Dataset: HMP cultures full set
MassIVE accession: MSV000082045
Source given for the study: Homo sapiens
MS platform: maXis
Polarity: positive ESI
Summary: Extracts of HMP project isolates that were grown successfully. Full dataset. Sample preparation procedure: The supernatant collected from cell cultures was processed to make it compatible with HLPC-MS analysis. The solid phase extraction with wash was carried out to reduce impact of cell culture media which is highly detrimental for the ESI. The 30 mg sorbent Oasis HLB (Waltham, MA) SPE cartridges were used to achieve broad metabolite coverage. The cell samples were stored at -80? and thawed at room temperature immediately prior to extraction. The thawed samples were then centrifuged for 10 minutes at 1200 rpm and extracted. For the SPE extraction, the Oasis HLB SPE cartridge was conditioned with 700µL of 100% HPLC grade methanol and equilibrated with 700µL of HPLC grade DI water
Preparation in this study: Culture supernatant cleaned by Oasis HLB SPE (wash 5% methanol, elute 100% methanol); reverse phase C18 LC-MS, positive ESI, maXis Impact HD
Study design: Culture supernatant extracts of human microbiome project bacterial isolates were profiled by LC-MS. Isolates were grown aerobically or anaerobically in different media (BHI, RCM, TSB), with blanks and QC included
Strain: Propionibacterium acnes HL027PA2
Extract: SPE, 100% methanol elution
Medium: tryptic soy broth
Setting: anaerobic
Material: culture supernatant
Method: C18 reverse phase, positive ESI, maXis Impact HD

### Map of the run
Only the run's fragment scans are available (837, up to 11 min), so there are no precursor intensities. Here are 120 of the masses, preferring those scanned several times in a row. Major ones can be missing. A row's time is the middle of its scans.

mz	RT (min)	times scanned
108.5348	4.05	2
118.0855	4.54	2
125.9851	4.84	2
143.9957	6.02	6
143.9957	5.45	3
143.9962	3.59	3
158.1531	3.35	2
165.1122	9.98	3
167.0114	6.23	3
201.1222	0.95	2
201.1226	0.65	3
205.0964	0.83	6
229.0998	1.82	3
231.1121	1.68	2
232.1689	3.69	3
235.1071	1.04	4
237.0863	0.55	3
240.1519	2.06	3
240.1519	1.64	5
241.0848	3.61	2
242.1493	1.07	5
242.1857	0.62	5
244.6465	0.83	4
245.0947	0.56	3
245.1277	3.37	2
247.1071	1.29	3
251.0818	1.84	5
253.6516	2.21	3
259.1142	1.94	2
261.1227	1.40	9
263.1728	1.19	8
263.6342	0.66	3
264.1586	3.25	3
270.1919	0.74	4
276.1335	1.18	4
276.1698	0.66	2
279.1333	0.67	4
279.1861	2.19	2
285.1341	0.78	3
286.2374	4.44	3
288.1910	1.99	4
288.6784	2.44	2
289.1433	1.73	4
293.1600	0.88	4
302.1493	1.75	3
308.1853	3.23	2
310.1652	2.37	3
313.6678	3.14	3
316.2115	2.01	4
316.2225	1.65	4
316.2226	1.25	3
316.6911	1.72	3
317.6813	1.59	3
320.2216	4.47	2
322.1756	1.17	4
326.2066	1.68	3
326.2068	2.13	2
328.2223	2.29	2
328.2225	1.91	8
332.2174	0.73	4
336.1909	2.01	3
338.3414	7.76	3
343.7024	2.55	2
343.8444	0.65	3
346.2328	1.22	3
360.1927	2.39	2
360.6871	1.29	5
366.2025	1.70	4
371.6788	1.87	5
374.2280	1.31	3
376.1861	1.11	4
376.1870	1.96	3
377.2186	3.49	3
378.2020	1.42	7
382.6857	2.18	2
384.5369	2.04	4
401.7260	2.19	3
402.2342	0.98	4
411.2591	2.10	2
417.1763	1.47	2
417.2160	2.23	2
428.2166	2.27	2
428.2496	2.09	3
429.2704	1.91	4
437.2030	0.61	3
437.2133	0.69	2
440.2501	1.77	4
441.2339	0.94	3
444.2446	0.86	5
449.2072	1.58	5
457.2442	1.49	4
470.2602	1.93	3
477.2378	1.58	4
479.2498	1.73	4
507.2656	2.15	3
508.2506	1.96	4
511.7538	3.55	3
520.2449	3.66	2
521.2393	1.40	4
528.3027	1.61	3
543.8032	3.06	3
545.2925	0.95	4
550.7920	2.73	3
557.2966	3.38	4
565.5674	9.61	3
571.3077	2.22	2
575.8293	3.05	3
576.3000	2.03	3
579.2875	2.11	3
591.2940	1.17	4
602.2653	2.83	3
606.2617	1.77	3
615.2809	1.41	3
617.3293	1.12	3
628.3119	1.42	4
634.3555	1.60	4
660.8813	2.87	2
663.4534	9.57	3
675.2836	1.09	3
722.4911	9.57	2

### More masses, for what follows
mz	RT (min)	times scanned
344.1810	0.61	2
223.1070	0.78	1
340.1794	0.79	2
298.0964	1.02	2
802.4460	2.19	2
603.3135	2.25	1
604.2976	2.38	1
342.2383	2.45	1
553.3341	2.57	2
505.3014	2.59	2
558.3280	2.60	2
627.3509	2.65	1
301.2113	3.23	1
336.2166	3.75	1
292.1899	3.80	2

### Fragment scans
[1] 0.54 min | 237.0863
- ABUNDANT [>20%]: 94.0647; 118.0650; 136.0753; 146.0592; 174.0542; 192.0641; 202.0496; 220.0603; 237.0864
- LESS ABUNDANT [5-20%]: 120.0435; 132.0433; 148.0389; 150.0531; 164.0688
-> [M+H]+ of Formylkynurenine (C11H12N2O4); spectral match. O=C(O)C(N)CC(=O)c1ccccc1NC=O. Compound class: Organic oxygen compounds > Organooxygen compounds.
Peaks: 94.0647 = C6H8N+ | 118.0650 = C8H8N+ | 120.0435 = C7H6NO+ (*c1ccccc1NC=O) | 132.0433 = C8H6NO+ | 136.0753 = C8H10NO+ | 146.0592 = C9H8NO+ | 148.0389 = C8H6NO2+ (*C(=O)c1ccccc1NC=O) | 150.0531 = C8H8NO2+ (*C(=O)c1ccccc1NC=O) | 164.0688 = C9H10NO2+ (*CC(=O)c1ccccc1NC=O) | 174.0542 = C10H8NO2+ | 192.0641 = C10H10NO3+ | 202.0496 = C11H8NO3+ | 220.0603 = C11H10NO4+ | 237.0864 = C11H13N2O4+ precursor

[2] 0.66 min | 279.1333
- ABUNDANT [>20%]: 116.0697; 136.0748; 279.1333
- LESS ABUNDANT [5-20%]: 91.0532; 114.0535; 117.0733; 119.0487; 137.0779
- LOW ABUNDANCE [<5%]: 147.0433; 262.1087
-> [M+H]+ of tyrosyl-proline (C14H18N2O4); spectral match. NC(Cc1ccc(O)cc1)C(=O)N1CCCC1C(=O)O.
Peaks: 91.0532 = C7H7+ benzyl/tropylium | 114.0535 = C5H8NO2+ (*N1CCCC1C(=O)O) | 116.0697 = C5H10NO2+ (*N1CCCC1C(=O)O) | 119.0487 = C8H7O+ | 136.0748 = C8H10NO+ tyrosine immonium | 147.0433 = C9H7O2+ | 279.1333 = C14H19N2O4+ precursor

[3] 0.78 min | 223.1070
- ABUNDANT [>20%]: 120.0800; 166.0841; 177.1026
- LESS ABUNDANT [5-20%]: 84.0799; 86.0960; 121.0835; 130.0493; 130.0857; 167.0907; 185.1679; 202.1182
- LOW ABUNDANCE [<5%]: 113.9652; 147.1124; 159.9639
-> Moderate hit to Glycyl-L-phenylalanine, O=C(O)C(Cc1ccccc1)NC(=O)CN; C11H14N2O3 as [M+H]+. The formula is firmer than the structure. Class: Organic acids and derivatives / Carboxylic acids and derivatives.
Peaks: 120.0800 = C8H10N+ | 166.0841 = C9H12NO2+ | 177.1026 = C10H13N2O+

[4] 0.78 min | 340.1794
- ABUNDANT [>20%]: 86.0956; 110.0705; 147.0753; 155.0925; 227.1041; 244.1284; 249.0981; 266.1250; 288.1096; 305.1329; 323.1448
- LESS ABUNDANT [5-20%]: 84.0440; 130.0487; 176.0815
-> [M+H]+ of C18H21N5O2; a weak lead is Alogliptin, Cn1c(=O)cc(N2CCCC(N)C2)n(Cc2ccccc2C#N)c1=O or something close to it. A better scan would help confirm this. Confidence 0.65.
Peaks: 84.0440 = C4H6NO+ | 86.0956 = C5H12N+ | 110.0705 = C5H8N3+ | 155.0925 = C6H11N4O+ | 176.0815 = C9H10N3O+ | 249.0981 = C14H11N5+•
Chance of each structure for C18H21N5O2 [M+H]+: Alogliptin, Cn1c(=O)cc(N2CCCC(N)C2)n(Cc2ccccc2C#N)c1=O, p=0.38 | none of these, p=0.62

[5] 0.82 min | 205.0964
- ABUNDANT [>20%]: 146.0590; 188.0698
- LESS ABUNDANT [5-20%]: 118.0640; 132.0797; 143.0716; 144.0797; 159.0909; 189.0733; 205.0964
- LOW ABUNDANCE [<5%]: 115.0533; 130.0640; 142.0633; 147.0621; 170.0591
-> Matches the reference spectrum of Tryptophan. Formula C11H12N2O2, ion [M+H]+, structure NC(Cc1c[nH]c2ccccc12)C(=O)O. The isomer O=C(O)CNCc1c[nH]c2ccccc12 fits about as well. (Organoheterocyclic compounds / Indoles and derivatives).
Peaks: 115.0533 = C9H7+ | 118.0640 = C8H8N+ | 130.0640 = C9H8N+ | 132.0797 = C9H10N+ | 142.0633 = C10H8N+ | 144.0797 = C10H10N+ | 146.0590 = C9H8NO+ | 159.0909 = C10H11N2+ | 170.0591 = C11H8NO+ | 188.0698 = C11H10NO2+ | 205.0964 = C11H13N2O2+ precursor

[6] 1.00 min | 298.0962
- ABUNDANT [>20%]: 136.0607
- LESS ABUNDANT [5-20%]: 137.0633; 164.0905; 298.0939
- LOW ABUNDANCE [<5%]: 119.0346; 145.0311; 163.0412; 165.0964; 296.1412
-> [M+H]+ of C11H15N5O3S: 5'-methylthioadenosine, CSCC1OC(n2cnc3c(N)ncnc32)C(O)C1O. Confidence 0.91. Likely class: 5'-deoxyribonucleosides.
Peaks: 136.0607 = C5H6N5+ protonated adenine | 298.0939 = C11H16N5O3S+ precursor
Chance of each structure for C11H15N5O3S [M+H]+: 5'-methylthioadenosine, CSCC1OC(n2cnc3c(N)ncnc32)C(O)C1O, p=0.91 | none of these, p=0.09

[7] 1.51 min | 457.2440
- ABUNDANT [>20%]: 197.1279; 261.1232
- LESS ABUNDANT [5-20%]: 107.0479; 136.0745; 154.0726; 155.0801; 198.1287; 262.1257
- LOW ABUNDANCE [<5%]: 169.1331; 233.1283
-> [M+H]+ of C24H32N4O5; a weak lead is Mabetailiamide, CC(C)C1NC(=O)C2CCCN2C(=O)C(Cc2ccc(O)cc2)NC(=O)C2CCCN2C1=O or something close to it. Confidence 0.60. Likely class: Carboxylic acids and derivatives.
Peaks: 107.0479 = C7H7O+ | 136.0745 = C8H10NO+ | 155.0801 = C7H11N2O2+ | 197.1279 = C10H17N2O2+ | 233.1283 = C13H17N2O2+ | 261.1232 = C14H17N2O3+

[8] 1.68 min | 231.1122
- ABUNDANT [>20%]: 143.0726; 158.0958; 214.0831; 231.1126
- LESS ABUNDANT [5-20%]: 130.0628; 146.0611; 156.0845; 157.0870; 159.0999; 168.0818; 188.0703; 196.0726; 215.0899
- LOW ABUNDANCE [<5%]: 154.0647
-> [M+H]+ of C13H14N2O2, probably Tetrahydroharman-3-carboxylic acid, CC1NC(C(=O)O)Cc2c1[nH]c1ccccc21. Confidence 0.77. Likely class: Harmala alkaloids. A better scan would help confirm this.
Peaks: 143.0726 = C10H9N+• | 154.0647 = C11H8N+ | 157.0870 = C11H11N+• | 158.0958 = C11H12N+ | 188.0703 = C11H10NO2+ | 231.1126 = C13H15N2O2+ precursor
Chance of each structure for C13H14N2O2 [M+H]+: Tetrahydroharman-3-carboxylic acid, CC1NC(C(=O)O)Cc2c1[nH]c1ccccc21, p=0.77 | none of these, p=0.23

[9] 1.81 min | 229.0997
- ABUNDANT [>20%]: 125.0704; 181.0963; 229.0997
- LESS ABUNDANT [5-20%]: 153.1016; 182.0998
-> [M+H]+ of C10H16N2O2S; a weak lead is cyclo(methionylpropyl), CSCCC1NC(=O)C2CCCN2C1=O or something close to it. Confidence 0.60.
Peaks: 125.0704 = C6H9N2O+ | 153.1016 = C8H13N2O+ | 181.0963 = C9H13N2O2+ | 229.0997 = C10H17N2O2S+ precursor

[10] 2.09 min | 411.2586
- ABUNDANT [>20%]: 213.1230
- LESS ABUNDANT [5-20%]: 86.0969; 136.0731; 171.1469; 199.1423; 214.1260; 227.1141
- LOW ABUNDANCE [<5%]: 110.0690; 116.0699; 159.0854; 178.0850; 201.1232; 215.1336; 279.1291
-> [M+H]+ of C20H34N4O5; a weak lead is CC(C)C(N)C(=O)NC(C(=O)N1CCCC1C(=O)N1CCCC1C(=O)O)C(C)C or something close to it. Confidence 0.60. Likely class: Polypeptides.
Peaks: 86.0969 = C5H12N+ | 171.1469 = C9H19N2O+ | 199.1423 = C10H19N2O2+ | 201.1232 = C9H17N2O3+ | 213.1230 = C10H17N2O3+

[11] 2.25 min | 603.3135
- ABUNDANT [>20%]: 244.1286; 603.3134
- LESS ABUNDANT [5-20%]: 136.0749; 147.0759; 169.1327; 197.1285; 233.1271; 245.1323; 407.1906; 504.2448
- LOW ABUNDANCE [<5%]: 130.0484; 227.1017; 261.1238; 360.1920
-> [M+H]+ of C29H42N6O8; probably CC(C)C(N)C(=O)N1CCCC1C(=O)NC(Cc1ccc(O)cc1)C(=O)N1CCCC1C(=O)NC(CCC(N)=O)C(=O)O or a near isomer. Confidence 0.77. Likely class: Polypeptides.
Peaks: 130.0484 = C5H8NO3+ | 136.0749 = C8H10NO+ | 147.0759 = C5H11N2O3+ | 169.1327 = C9H17N2O+ | 197.1285 = C10H17N2O2+ | 233.1271 = C13H17N2O2+ | 244.1286 = C10H18N3O4+ | 407.1906 = C19H27N4O6+ | 603.3134 = C29H43N6O8+ precursor

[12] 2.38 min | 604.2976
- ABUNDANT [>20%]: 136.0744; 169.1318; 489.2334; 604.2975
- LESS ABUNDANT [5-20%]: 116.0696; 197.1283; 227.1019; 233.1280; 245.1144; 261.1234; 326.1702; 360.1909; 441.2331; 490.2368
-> [M+H]+ of C29H41N5O9; probably beta-casochemotide-1, CC(C)C(NC(=O)C1CCCN1C(=O)C(N)Cc1ccc(O)cc1)C(=O)NC(CCC(=O)O)C(=O)N1CCCC1C(=O)O or a near isomer. Confidence 0.77. Likely class: Polypeptides.
Peaks: 116.0696 = C5H10NO2+ | 136.0744 = C8H10NO+ | 169.1318 = C9H17N2O+ | 197.1283 = C10H17N2O2+ | 227.1019 = C10H15N2O4+ | 233.1280 = C13H17N2O2+ | 261.1234 = C14H17N2O3+ | 326.1702 = C15H24N3O5+ | 360.1909 = C19H26N3O4+ | 489.2334 = C24H33N4O7+ | 604.2975 = C29H42N5O9+ precursor

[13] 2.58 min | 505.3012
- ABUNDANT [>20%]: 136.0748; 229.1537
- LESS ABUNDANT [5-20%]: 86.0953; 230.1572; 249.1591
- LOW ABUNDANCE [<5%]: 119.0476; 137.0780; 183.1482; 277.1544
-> [M+H]+ of C26H40N4O6; a weak lead is CCC(C)C(NC(=O)C1CCCN1C(=O)C(NC(=O)C(N)Cc1ccc(O)cc1)C(C)CC)C(=O)O or something close to it. Confidence 0.53. Likely class: Polypeptides.
Peaks: 86.0953 = C5H12N+ | 136.0748 = C8H10NO+ | 229.1537 = C11H21N2O3+ | 249.1591 = C14H21N2O2+
Chance of each structure for C26H40N4O6 [M+H]+: CCC(C)C(NC(=O)C1CCCN1C(=O)C(NC(=O)C(N)Cc1ccc(O)cc1)C(C)CC)C(=O)O, p=0.38 | CCC(C)C(NC(=O)C1CCCN1C(=O)C(CC(C)C)NC(=O)C(N)Cc1ccc(O)cc1)C(=O)O (in silico), p=0.03 | CCC(C)C(NC(=O)C(N)Cc1ccc(O)cc1)C(=O)N1CCCC1C(=O)NC(CC(C)C)C(=O)O (in silico), p=0.03 | none of these, p=0.56

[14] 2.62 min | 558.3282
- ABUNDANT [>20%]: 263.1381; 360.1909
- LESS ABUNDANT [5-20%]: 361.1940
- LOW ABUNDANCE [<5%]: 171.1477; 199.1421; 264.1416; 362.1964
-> [M+H]+ of C29H43N5O6; probably CC(C)C(N)C(=O)NC(C(=O)N1CCCC1C(=O)N1CCCC1C(=O)NC(Cc1ccccc1)C(=O)O)C(C)C or a near isomer. Confidence 0.79. Likely class: Polypeptides.
Peaks: 263.1381 = C14H19N2O3+ | 360.1909 = C19H26N3O4+

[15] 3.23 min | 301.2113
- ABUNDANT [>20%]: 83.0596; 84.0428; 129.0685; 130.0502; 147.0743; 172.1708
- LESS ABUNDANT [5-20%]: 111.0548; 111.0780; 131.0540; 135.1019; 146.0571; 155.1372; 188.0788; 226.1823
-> [M+H]+ of C15H28N2O4; probably Gln-C10:0, CCCCCCCCCC(=O)NC(CCC(N)=O)C(=O)O or a near isomer. Confidence 0.75. Likely class: Carboxylic acids and derivatives.
Peaks: 83.0596 = C4H7N2+ | 84.0428 = C4H6NO+ | 111.0548 = C5H7N2O+ | 129.0685 = C10H9+ | 130.0502 = C5H8NO3+ | 135.1019 = C6H15O3+ | 147.0743 = C5H11N2O3+
Chance of each structure for C15H28N2O4 [M+H]+: Gln-C10:0, CCCCCCCCCC(=O)NC(CCC(N)=O)C(=O)O, p=0.32 | none of these, p=0.68

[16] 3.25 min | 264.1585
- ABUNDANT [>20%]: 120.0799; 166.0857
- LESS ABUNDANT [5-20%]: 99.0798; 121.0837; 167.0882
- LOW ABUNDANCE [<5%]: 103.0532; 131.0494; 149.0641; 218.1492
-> Level 2: Phe-C6:0 | C15H21NO3 | [M+H]+ | CCCCCC(=O)NC(Cc1ccccc1)C(=O)O.
Peaks: 99.0798 = C6H11O+ (*C(=O)CCCCC) | 103.0532 = C8H7+ | 120.0799 = C8H10N+ phenylalanine immonium | 131.0494 = C9H7O+ | 166.0857 = C9H12NO2+ (*NC(Cc1ccccc1)C(=O)O)

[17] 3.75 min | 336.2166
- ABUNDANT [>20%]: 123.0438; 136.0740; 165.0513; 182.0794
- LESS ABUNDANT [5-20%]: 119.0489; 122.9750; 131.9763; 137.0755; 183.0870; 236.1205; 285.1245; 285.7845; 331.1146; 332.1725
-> [M+H]+ of C19H29NO4; a weak lead is C10:0 N-Acyl Tyrosine, CCCCCCCCCC(=O)NC(Cc1ccc(O)cc1)C(=O)O or something close to it. A better scan would help confirm this. Confidence 0.69.
Peaks: 119.0489 = C8H7O+ | 123.0438 = C7H7O2+ | 136.0740 = C8H10NO+ | 182.0794 = C9H12NO3+ | 183.0870 = C9H13NO3+•
Chance of each structure for C19H29NO4 [M+H]+: C10:0 N-Acyl Tyrosine, CCCCCCCCCC(=O)NC(Cc1ccc(O)cc1)C(=O)O, p=0.39 | none of these, p=0.61

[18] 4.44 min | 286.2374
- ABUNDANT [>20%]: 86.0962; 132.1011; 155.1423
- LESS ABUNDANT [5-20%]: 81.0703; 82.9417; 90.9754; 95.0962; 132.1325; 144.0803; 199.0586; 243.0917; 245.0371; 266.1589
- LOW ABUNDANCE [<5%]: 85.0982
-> [M+H]+ of C16H31NO3; a weak lead is Leu-C10:0, CCCCCCCCCC(=O)NC(CC(C)C)C(=O)O or something close to it. A better scan would help confirm this. Confidence 0.60.
Peaks: 81.0703 = C6H9+ | 86.0962 = C5H12N+ | 132.1011 = C6H14NO2+ | 155.1423 = C10H19O+
Chance of each structure for C16H31NO3 [M+H]+: Leu-C10:0, CCCCCCCCCC(=O)NC(CC(C)C)C(=O)O, p=0.39 | 2-(decanoylamino)hexanoic acid, CCCCCCCCCC(=O)NC(CCCC)C(=O)O, p=0.06 | 2-(decanoylamino)-3-methylpentanoic acid, CCCCCCCCCC(=O)NC(C(=O)O)C(C)CC (in silico), p=0.04 | none of these, p=0.51

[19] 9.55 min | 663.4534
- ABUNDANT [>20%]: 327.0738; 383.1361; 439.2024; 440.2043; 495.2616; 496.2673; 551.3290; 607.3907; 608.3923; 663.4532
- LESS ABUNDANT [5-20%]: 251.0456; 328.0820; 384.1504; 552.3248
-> C42H63O4P, seen as [M+H]+. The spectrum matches Tris(2,4-di-tert-butylphenyl)phosphate, CC(C)(C)c1ccc(OP(=O)(Oc2ccc(C(C)(C)C)cc2C(C)(C)C)Oc2ccc(C(C)(C)C)cc2C(C)(C)C)c(C(C)(C)C)c1 (MSI level 2). (Organic acids and derivatives / Organic phosphoric acids and derivatives).
Peaks: 327.0738 = C18H16O4P+ | 328.0820 = C18H17O4P+• | 383.1361 = C22H24O4P+ | 439.2024 = C26H32O4P+ | 551.3290 = C34H48O4P+ | 607.3907 = C38H56O4P+ | 663.4532 = C42H64O4P+ precursor

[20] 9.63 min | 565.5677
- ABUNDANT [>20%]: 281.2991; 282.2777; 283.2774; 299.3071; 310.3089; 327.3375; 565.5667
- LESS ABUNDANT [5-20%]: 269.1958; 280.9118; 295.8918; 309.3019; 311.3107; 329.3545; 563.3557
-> [M+H]+ of C36H72N2O2; probably N-[2-(hexadecanoylamino)ethyl]octadecanamide, CCCCCCCCCCCCCCCCCC(=O)NCCNC(=O)CCCCCCCCCCCCCCC or a near isomer. Confidence 0.74. Likely class: Fatty Acyls. A better scan would help confirm this.
Peaks: 282.2777 = C18H36NO+ | 310.3089 = C20H40NO+ | 327.3375 = C20H43N2O+ | 565.5667 = C36H73N2O2+ precursor

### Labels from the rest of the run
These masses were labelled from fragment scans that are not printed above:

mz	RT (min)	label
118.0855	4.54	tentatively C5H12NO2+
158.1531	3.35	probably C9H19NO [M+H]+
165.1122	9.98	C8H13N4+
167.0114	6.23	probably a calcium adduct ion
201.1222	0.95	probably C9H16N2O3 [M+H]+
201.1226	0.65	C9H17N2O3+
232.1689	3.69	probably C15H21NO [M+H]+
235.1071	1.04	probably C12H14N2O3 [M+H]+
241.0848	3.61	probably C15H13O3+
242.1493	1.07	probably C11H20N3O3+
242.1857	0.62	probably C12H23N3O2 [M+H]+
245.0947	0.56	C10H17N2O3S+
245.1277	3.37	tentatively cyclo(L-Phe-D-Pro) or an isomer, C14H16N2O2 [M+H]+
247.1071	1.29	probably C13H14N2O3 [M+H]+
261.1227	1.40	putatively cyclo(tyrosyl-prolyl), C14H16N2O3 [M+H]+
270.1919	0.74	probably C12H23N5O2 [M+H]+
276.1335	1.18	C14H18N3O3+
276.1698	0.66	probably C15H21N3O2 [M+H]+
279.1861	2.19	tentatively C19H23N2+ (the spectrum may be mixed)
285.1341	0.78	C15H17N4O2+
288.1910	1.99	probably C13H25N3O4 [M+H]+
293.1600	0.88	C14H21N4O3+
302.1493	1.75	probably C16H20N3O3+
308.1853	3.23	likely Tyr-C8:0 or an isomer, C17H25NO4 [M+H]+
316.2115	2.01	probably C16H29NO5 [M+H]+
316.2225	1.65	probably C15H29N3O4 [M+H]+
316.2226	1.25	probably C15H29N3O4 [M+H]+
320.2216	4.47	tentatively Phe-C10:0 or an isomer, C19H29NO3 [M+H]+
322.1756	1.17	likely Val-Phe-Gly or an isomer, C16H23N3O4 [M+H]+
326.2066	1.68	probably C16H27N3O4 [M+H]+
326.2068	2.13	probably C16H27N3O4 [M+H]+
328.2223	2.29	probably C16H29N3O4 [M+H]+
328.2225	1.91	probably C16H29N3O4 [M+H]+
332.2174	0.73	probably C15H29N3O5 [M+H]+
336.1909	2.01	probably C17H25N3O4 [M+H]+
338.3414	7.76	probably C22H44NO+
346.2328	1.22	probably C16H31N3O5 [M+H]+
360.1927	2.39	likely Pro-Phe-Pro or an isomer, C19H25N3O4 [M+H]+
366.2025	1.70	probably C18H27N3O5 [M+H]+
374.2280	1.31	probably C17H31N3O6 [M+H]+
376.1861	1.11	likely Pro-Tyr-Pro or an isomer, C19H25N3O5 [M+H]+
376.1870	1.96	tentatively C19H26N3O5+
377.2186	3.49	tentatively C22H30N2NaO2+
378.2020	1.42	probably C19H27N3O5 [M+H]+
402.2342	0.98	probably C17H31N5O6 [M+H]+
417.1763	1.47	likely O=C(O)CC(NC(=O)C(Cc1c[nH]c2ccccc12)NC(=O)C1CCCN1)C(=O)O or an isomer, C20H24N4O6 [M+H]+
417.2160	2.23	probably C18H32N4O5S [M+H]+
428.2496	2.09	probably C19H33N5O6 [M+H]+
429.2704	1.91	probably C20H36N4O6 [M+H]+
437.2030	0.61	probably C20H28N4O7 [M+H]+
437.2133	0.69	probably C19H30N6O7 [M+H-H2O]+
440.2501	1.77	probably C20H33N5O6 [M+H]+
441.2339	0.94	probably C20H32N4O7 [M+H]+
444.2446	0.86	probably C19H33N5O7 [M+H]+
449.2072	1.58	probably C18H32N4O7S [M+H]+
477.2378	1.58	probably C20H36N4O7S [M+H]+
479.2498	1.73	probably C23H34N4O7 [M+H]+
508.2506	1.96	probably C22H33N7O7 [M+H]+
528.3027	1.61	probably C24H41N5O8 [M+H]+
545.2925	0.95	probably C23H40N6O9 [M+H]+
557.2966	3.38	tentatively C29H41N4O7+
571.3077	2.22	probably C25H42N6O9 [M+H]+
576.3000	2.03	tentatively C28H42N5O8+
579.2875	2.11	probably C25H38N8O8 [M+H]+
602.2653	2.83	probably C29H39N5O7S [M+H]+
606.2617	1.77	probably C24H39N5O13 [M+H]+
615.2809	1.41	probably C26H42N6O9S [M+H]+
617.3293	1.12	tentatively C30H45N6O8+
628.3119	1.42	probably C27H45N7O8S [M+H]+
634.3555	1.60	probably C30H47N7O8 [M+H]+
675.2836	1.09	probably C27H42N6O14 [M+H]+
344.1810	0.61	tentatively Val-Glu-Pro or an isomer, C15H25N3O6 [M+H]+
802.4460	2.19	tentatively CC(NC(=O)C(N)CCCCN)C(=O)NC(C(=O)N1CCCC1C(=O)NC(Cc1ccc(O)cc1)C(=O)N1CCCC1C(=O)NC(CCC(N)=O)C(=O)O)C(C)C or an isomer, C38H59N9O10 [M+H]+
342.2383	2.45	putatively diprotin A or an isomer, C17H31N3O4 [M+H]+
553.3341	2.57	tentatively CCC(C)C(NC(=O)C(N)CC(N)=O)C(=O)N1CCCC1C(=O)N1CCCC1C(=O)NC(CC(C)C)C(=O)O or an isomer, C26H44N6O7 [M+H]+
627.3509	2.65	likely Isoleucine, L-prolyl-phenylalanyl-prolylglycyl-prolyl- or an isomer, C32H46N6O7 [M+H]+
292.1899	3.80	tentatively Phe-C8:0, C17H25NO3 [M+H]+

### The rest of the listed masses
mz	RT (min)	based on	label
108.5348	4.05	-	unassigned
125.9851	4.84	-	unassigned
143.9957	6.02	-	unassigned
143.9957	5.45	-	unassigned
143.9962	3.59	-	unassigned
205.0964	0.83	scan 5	putatively Tryptophan or an isomer, C11H12N2O2 [M+H]+
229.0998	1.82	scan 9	tentatively cyclo(methionylpropyl) or an isomer, C10H16N2O2S [M+H]+
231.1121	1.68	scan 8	likely Tetrahydroharman-3-carboxylic acid, C13H14N2O2 [M+H]+
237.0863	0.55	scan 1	putatively Formylkynurenine, C11H12N2O4 [M+H]+
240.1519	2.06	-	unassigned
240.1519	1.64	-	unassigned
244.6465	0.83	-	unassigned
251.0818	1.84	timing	probably [M+Na]+ of the molecule that gives 229.0998 (tentatively cyclo(methionylpropyl) or an isomer)
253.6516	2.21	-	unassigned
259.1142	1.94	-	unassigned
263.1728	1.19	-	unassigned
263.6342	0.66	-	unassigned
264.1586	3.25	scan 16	putatively Phe-C6:0, C15H21NO3 [M+H]+
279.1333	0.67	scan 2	putatively tyrosyl-proline, C14H18N2O4 [M+H]+
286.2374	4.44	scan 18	tentatively Leu-C10:0 or an isomer, C16H31NO3 [M+H]+
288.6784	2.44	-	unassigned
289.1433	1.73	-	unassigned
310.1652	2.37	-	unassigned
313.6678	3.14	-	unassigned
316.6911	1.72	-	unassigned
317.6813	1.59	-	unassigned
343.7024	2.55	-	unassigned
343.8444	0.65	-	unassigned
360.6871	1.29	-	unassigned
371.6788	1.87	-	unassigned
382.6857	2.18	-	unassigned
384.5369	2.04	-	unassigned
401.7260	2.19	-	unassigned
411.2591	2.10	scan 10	tentatively CC(C)C(N)C(=O)NC(C(=O)N1CCCC1C(=O)N1CCCC1C(=O)O)C(C)C or an isomer, C20H34N4O5 [M+H]+
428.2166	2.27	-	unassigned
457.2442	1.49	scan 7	tentatively Mabetailiamide or an isomer, C24H32N4O5 [M+H]+
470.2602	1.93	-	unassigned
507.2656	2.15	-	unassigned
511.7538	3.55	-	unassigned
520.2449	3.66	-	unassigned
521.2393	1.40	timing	probably [2M+H]+ of the molecule that gives 261.1227 (putatively cyclo(tyrosyl-prolyl))
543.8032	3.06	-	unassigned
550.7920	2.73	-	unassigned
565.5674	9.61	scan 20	likely N-[2-(hexadecanoylamino)ethyl]octadecanamide or an isomer, C36H72N2O2 [M+H]+, usually a lab contaminant
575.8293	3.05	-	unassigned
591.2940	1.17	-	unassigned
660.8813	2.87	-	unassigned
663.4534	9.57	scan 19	putatively Tris(2,4-di-tert-butylphenyl)phosphate, C42H63O4P [M+H]+, usually a lab contaminant
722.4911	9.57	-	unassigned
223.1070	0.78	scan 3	tentatively Glycyl-L-phenylalanine or an isomer, C11H14N2O3 [M+H]+
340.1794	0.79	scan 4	tentatively Alogliptin or an isomer, C18H21N5O2 [M+H]+
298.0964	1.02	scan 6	5'-methylthioadenosine, C11H15N5O3S [M+H]+
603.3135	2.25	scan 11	likely CC(C)C(N)C(=O)N1CCCC1C(=O)NC(Cc1ccc(O)cc1)C(=O)N1CCCC1C(=O)NC(CCC(N)=O)C(=O)O or an isomer, C29H42N6O8 [M+H]+
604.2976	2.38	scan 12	likely beta-casochemotide-1 or an isomer, C29H41N5O9 [M+H]+
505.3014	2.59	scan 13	tentatively CCC(C)C(NC(=O)C1CCCN1C(=O)C(NC(=O)C(N)Cc1ccc(O)cc1)C(C)CC)C(=O)O or an isomer, C26H40N4O6 [M+H]+
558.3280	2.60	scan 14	likely CC(C)C(N)C(=O)NC(C(=O)N1CCCC1C(=O)N1CCCC1C(=O)NC(Cc1ccccc1)C(=O)O)C(C)C or an isomer, C29H43N5O6 [M+H]+
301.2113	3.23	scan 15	likely Gln-C10:0 or an isomer, C15H28N2O4 [M+H]+
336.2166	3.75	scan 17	tentatively C10:0 N-Acyl Tyrosine or an isomer, C19H29NO4 [M+H]+

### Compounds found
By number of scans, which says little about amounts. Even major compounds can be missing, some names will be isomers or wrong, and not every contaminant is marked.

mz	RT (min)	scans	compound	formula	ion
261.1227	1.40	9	putatively cyclo(tyrosyl-prolyl)	C14H16N2O3	[M+H]+
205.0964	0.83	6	putatively Tryptophan or an isomer	C11H12N2O2	[M+H]+
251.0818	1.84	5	tentatively cyclo(methionylpropyl) or an isomer	C10H16N2O2S	probably [M+Na]+
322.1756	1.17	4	likely Val-Phe-Gly or an isomer	C16H23N3O4	[M+H]+
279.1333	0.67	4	putatively tyrosyl-proline	C14H18N2O4	[M+H]+
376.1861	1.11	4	likely Pro-Tyr-Pro or an isomer	C19H25N3O5	[M+H]+
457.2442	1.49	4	tentatively Mabetailiamide or an isomer	C24H32N4O5	[M+H]+
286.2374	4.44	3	tentatively Leu-C10:0 or an isomer	C16H31NO3	[M+H]+
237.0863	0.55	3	putatively Formylkynurenine	C11H12N2O4	[M+H]+
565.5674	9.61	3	likely N-[2-(hexadecanoylamino)ethyl]octadecanamide or an isomer, usually a lab contaminant	C36H72N2O2	[M+H]+
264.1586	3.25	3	putatively Phe-C6:0	C15H21NO3	[M+H]+
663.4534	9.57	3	putatively Tris(2,4-di-tert-butylphenyl)phosphate, usually a lab contaminant	C42H63O4P	[M+H]+
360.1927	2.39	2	likely Pro-Phe-Pro or an isomer	C19H25N3O4	[M+H]+
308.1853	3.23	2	likely Tyr-C8:0 or an isomer	C17H25NO4	[M+H]+
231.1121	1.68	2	likely Tetrahydroharman-3-carboxylic acid	C13H14N2O2	[M+H]+
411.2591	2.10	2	tentatively CC(C)C(N)C(=O)NC(C(=O)N1CCCC1C(=O)N1CCCC1C(=O)O)C(C)C or an isomer	C20H34N4O5	[M+H]+
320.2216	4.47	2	tentatively Phe-C10:0 or an isomer	C19H29NO3	[M+H]+
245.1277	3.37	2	tentatively cyclo(L-Phe-D-Pro) or an isomer	C14H16N2O2	[M+H]+
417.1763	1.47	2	likely O=C(O)CC(NC(=O)C(Cc1c[nH]c2ccccc12)NC(=O)C1CCCN1)C(=O)O or an isomer	C20H24N4O6	[M+H]+
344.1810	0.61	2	tentatively Val-Glu-Pro or an isomer	C15H25N3O6	[M+H]+
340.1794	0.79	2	tentatively Alogliptin or an isomer	C18H21N5O2	[M+H]+
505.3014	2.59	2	tentatively CCC(C)C(NC(=O)C1CCCN1C(=O)C(NC(=O)C(N)Cc1ccc(O)cc1)C(C)CC)C(=O)O or an isomer	C26H40N4O6	[M+H]+
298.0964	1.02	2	5'-methylthioadenosine	C11H15N5O3S	[M+H]+
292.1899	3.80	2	tentatively Phe-C8:0	C17H25NO3	[M+H]+
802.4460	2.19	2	tentatively CC(NC(=O)C(N)CCCCN)C(=O)NC(C(=O)N1CCCC1C(=O)NC(Cc1ccc(O)cc1)C(=O)N1CCCC1C(=O)NC(CCC(N)=O)C(=O)O)C(C)C or an isomer	C38H59N9O10	[M+H]+
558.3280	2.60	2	likely CC(C)C(N)C(=O)NC(C(=O)N1CCCC1C(=O)N1CCCC1C(=O)NC(Cc1ccccc1)C(=O)O)C(C)C or an isomer	C29H43N5O6	[M+H]+
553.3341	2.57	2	tentatively CCC(C)C(NC(=O)C(N)CC(N)=O)C(=O)N1CCCC1C(=O)N1CCCC1C(=O)NC(CC(C)C)C(=O)O or an isomer	C26H44N6O7	[M+H]+
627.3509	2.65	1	likely Isoleucine, L-prolyl-phenylalanyl-prolylglycyl-prolyl- or an isomer	C32H46N6O7	[M+H]+
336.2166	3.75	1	tentatively C10:0 N-Acyl Tyrosine or an isomer	C19H29NO4	[M+H]+
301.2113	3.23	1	likely Gln-C10:0 or an isomer	C15H28N2O4	[M+H]+
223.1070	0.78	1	tentatively Glycyl-L-phenylalanine or an isomer	C11H14N2O3	[M+H]+
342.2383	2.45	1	putatively diprotin A or an isomer	C17H31N3O4	[M+H]+
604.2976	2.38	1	likely beta-casochemotide-1 or an isomer	C29H41N5O9	[M+H]+
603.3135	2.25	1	likely CC(C)C(N)C(=O)N1CCCC1C(=O)NC(Cc1ccc(O)cc1)C(=O)N1CCCC1C(=O)NC(CCC(N)=O)C(=O)O or an isomer	C29H42N6O8	[M+H]+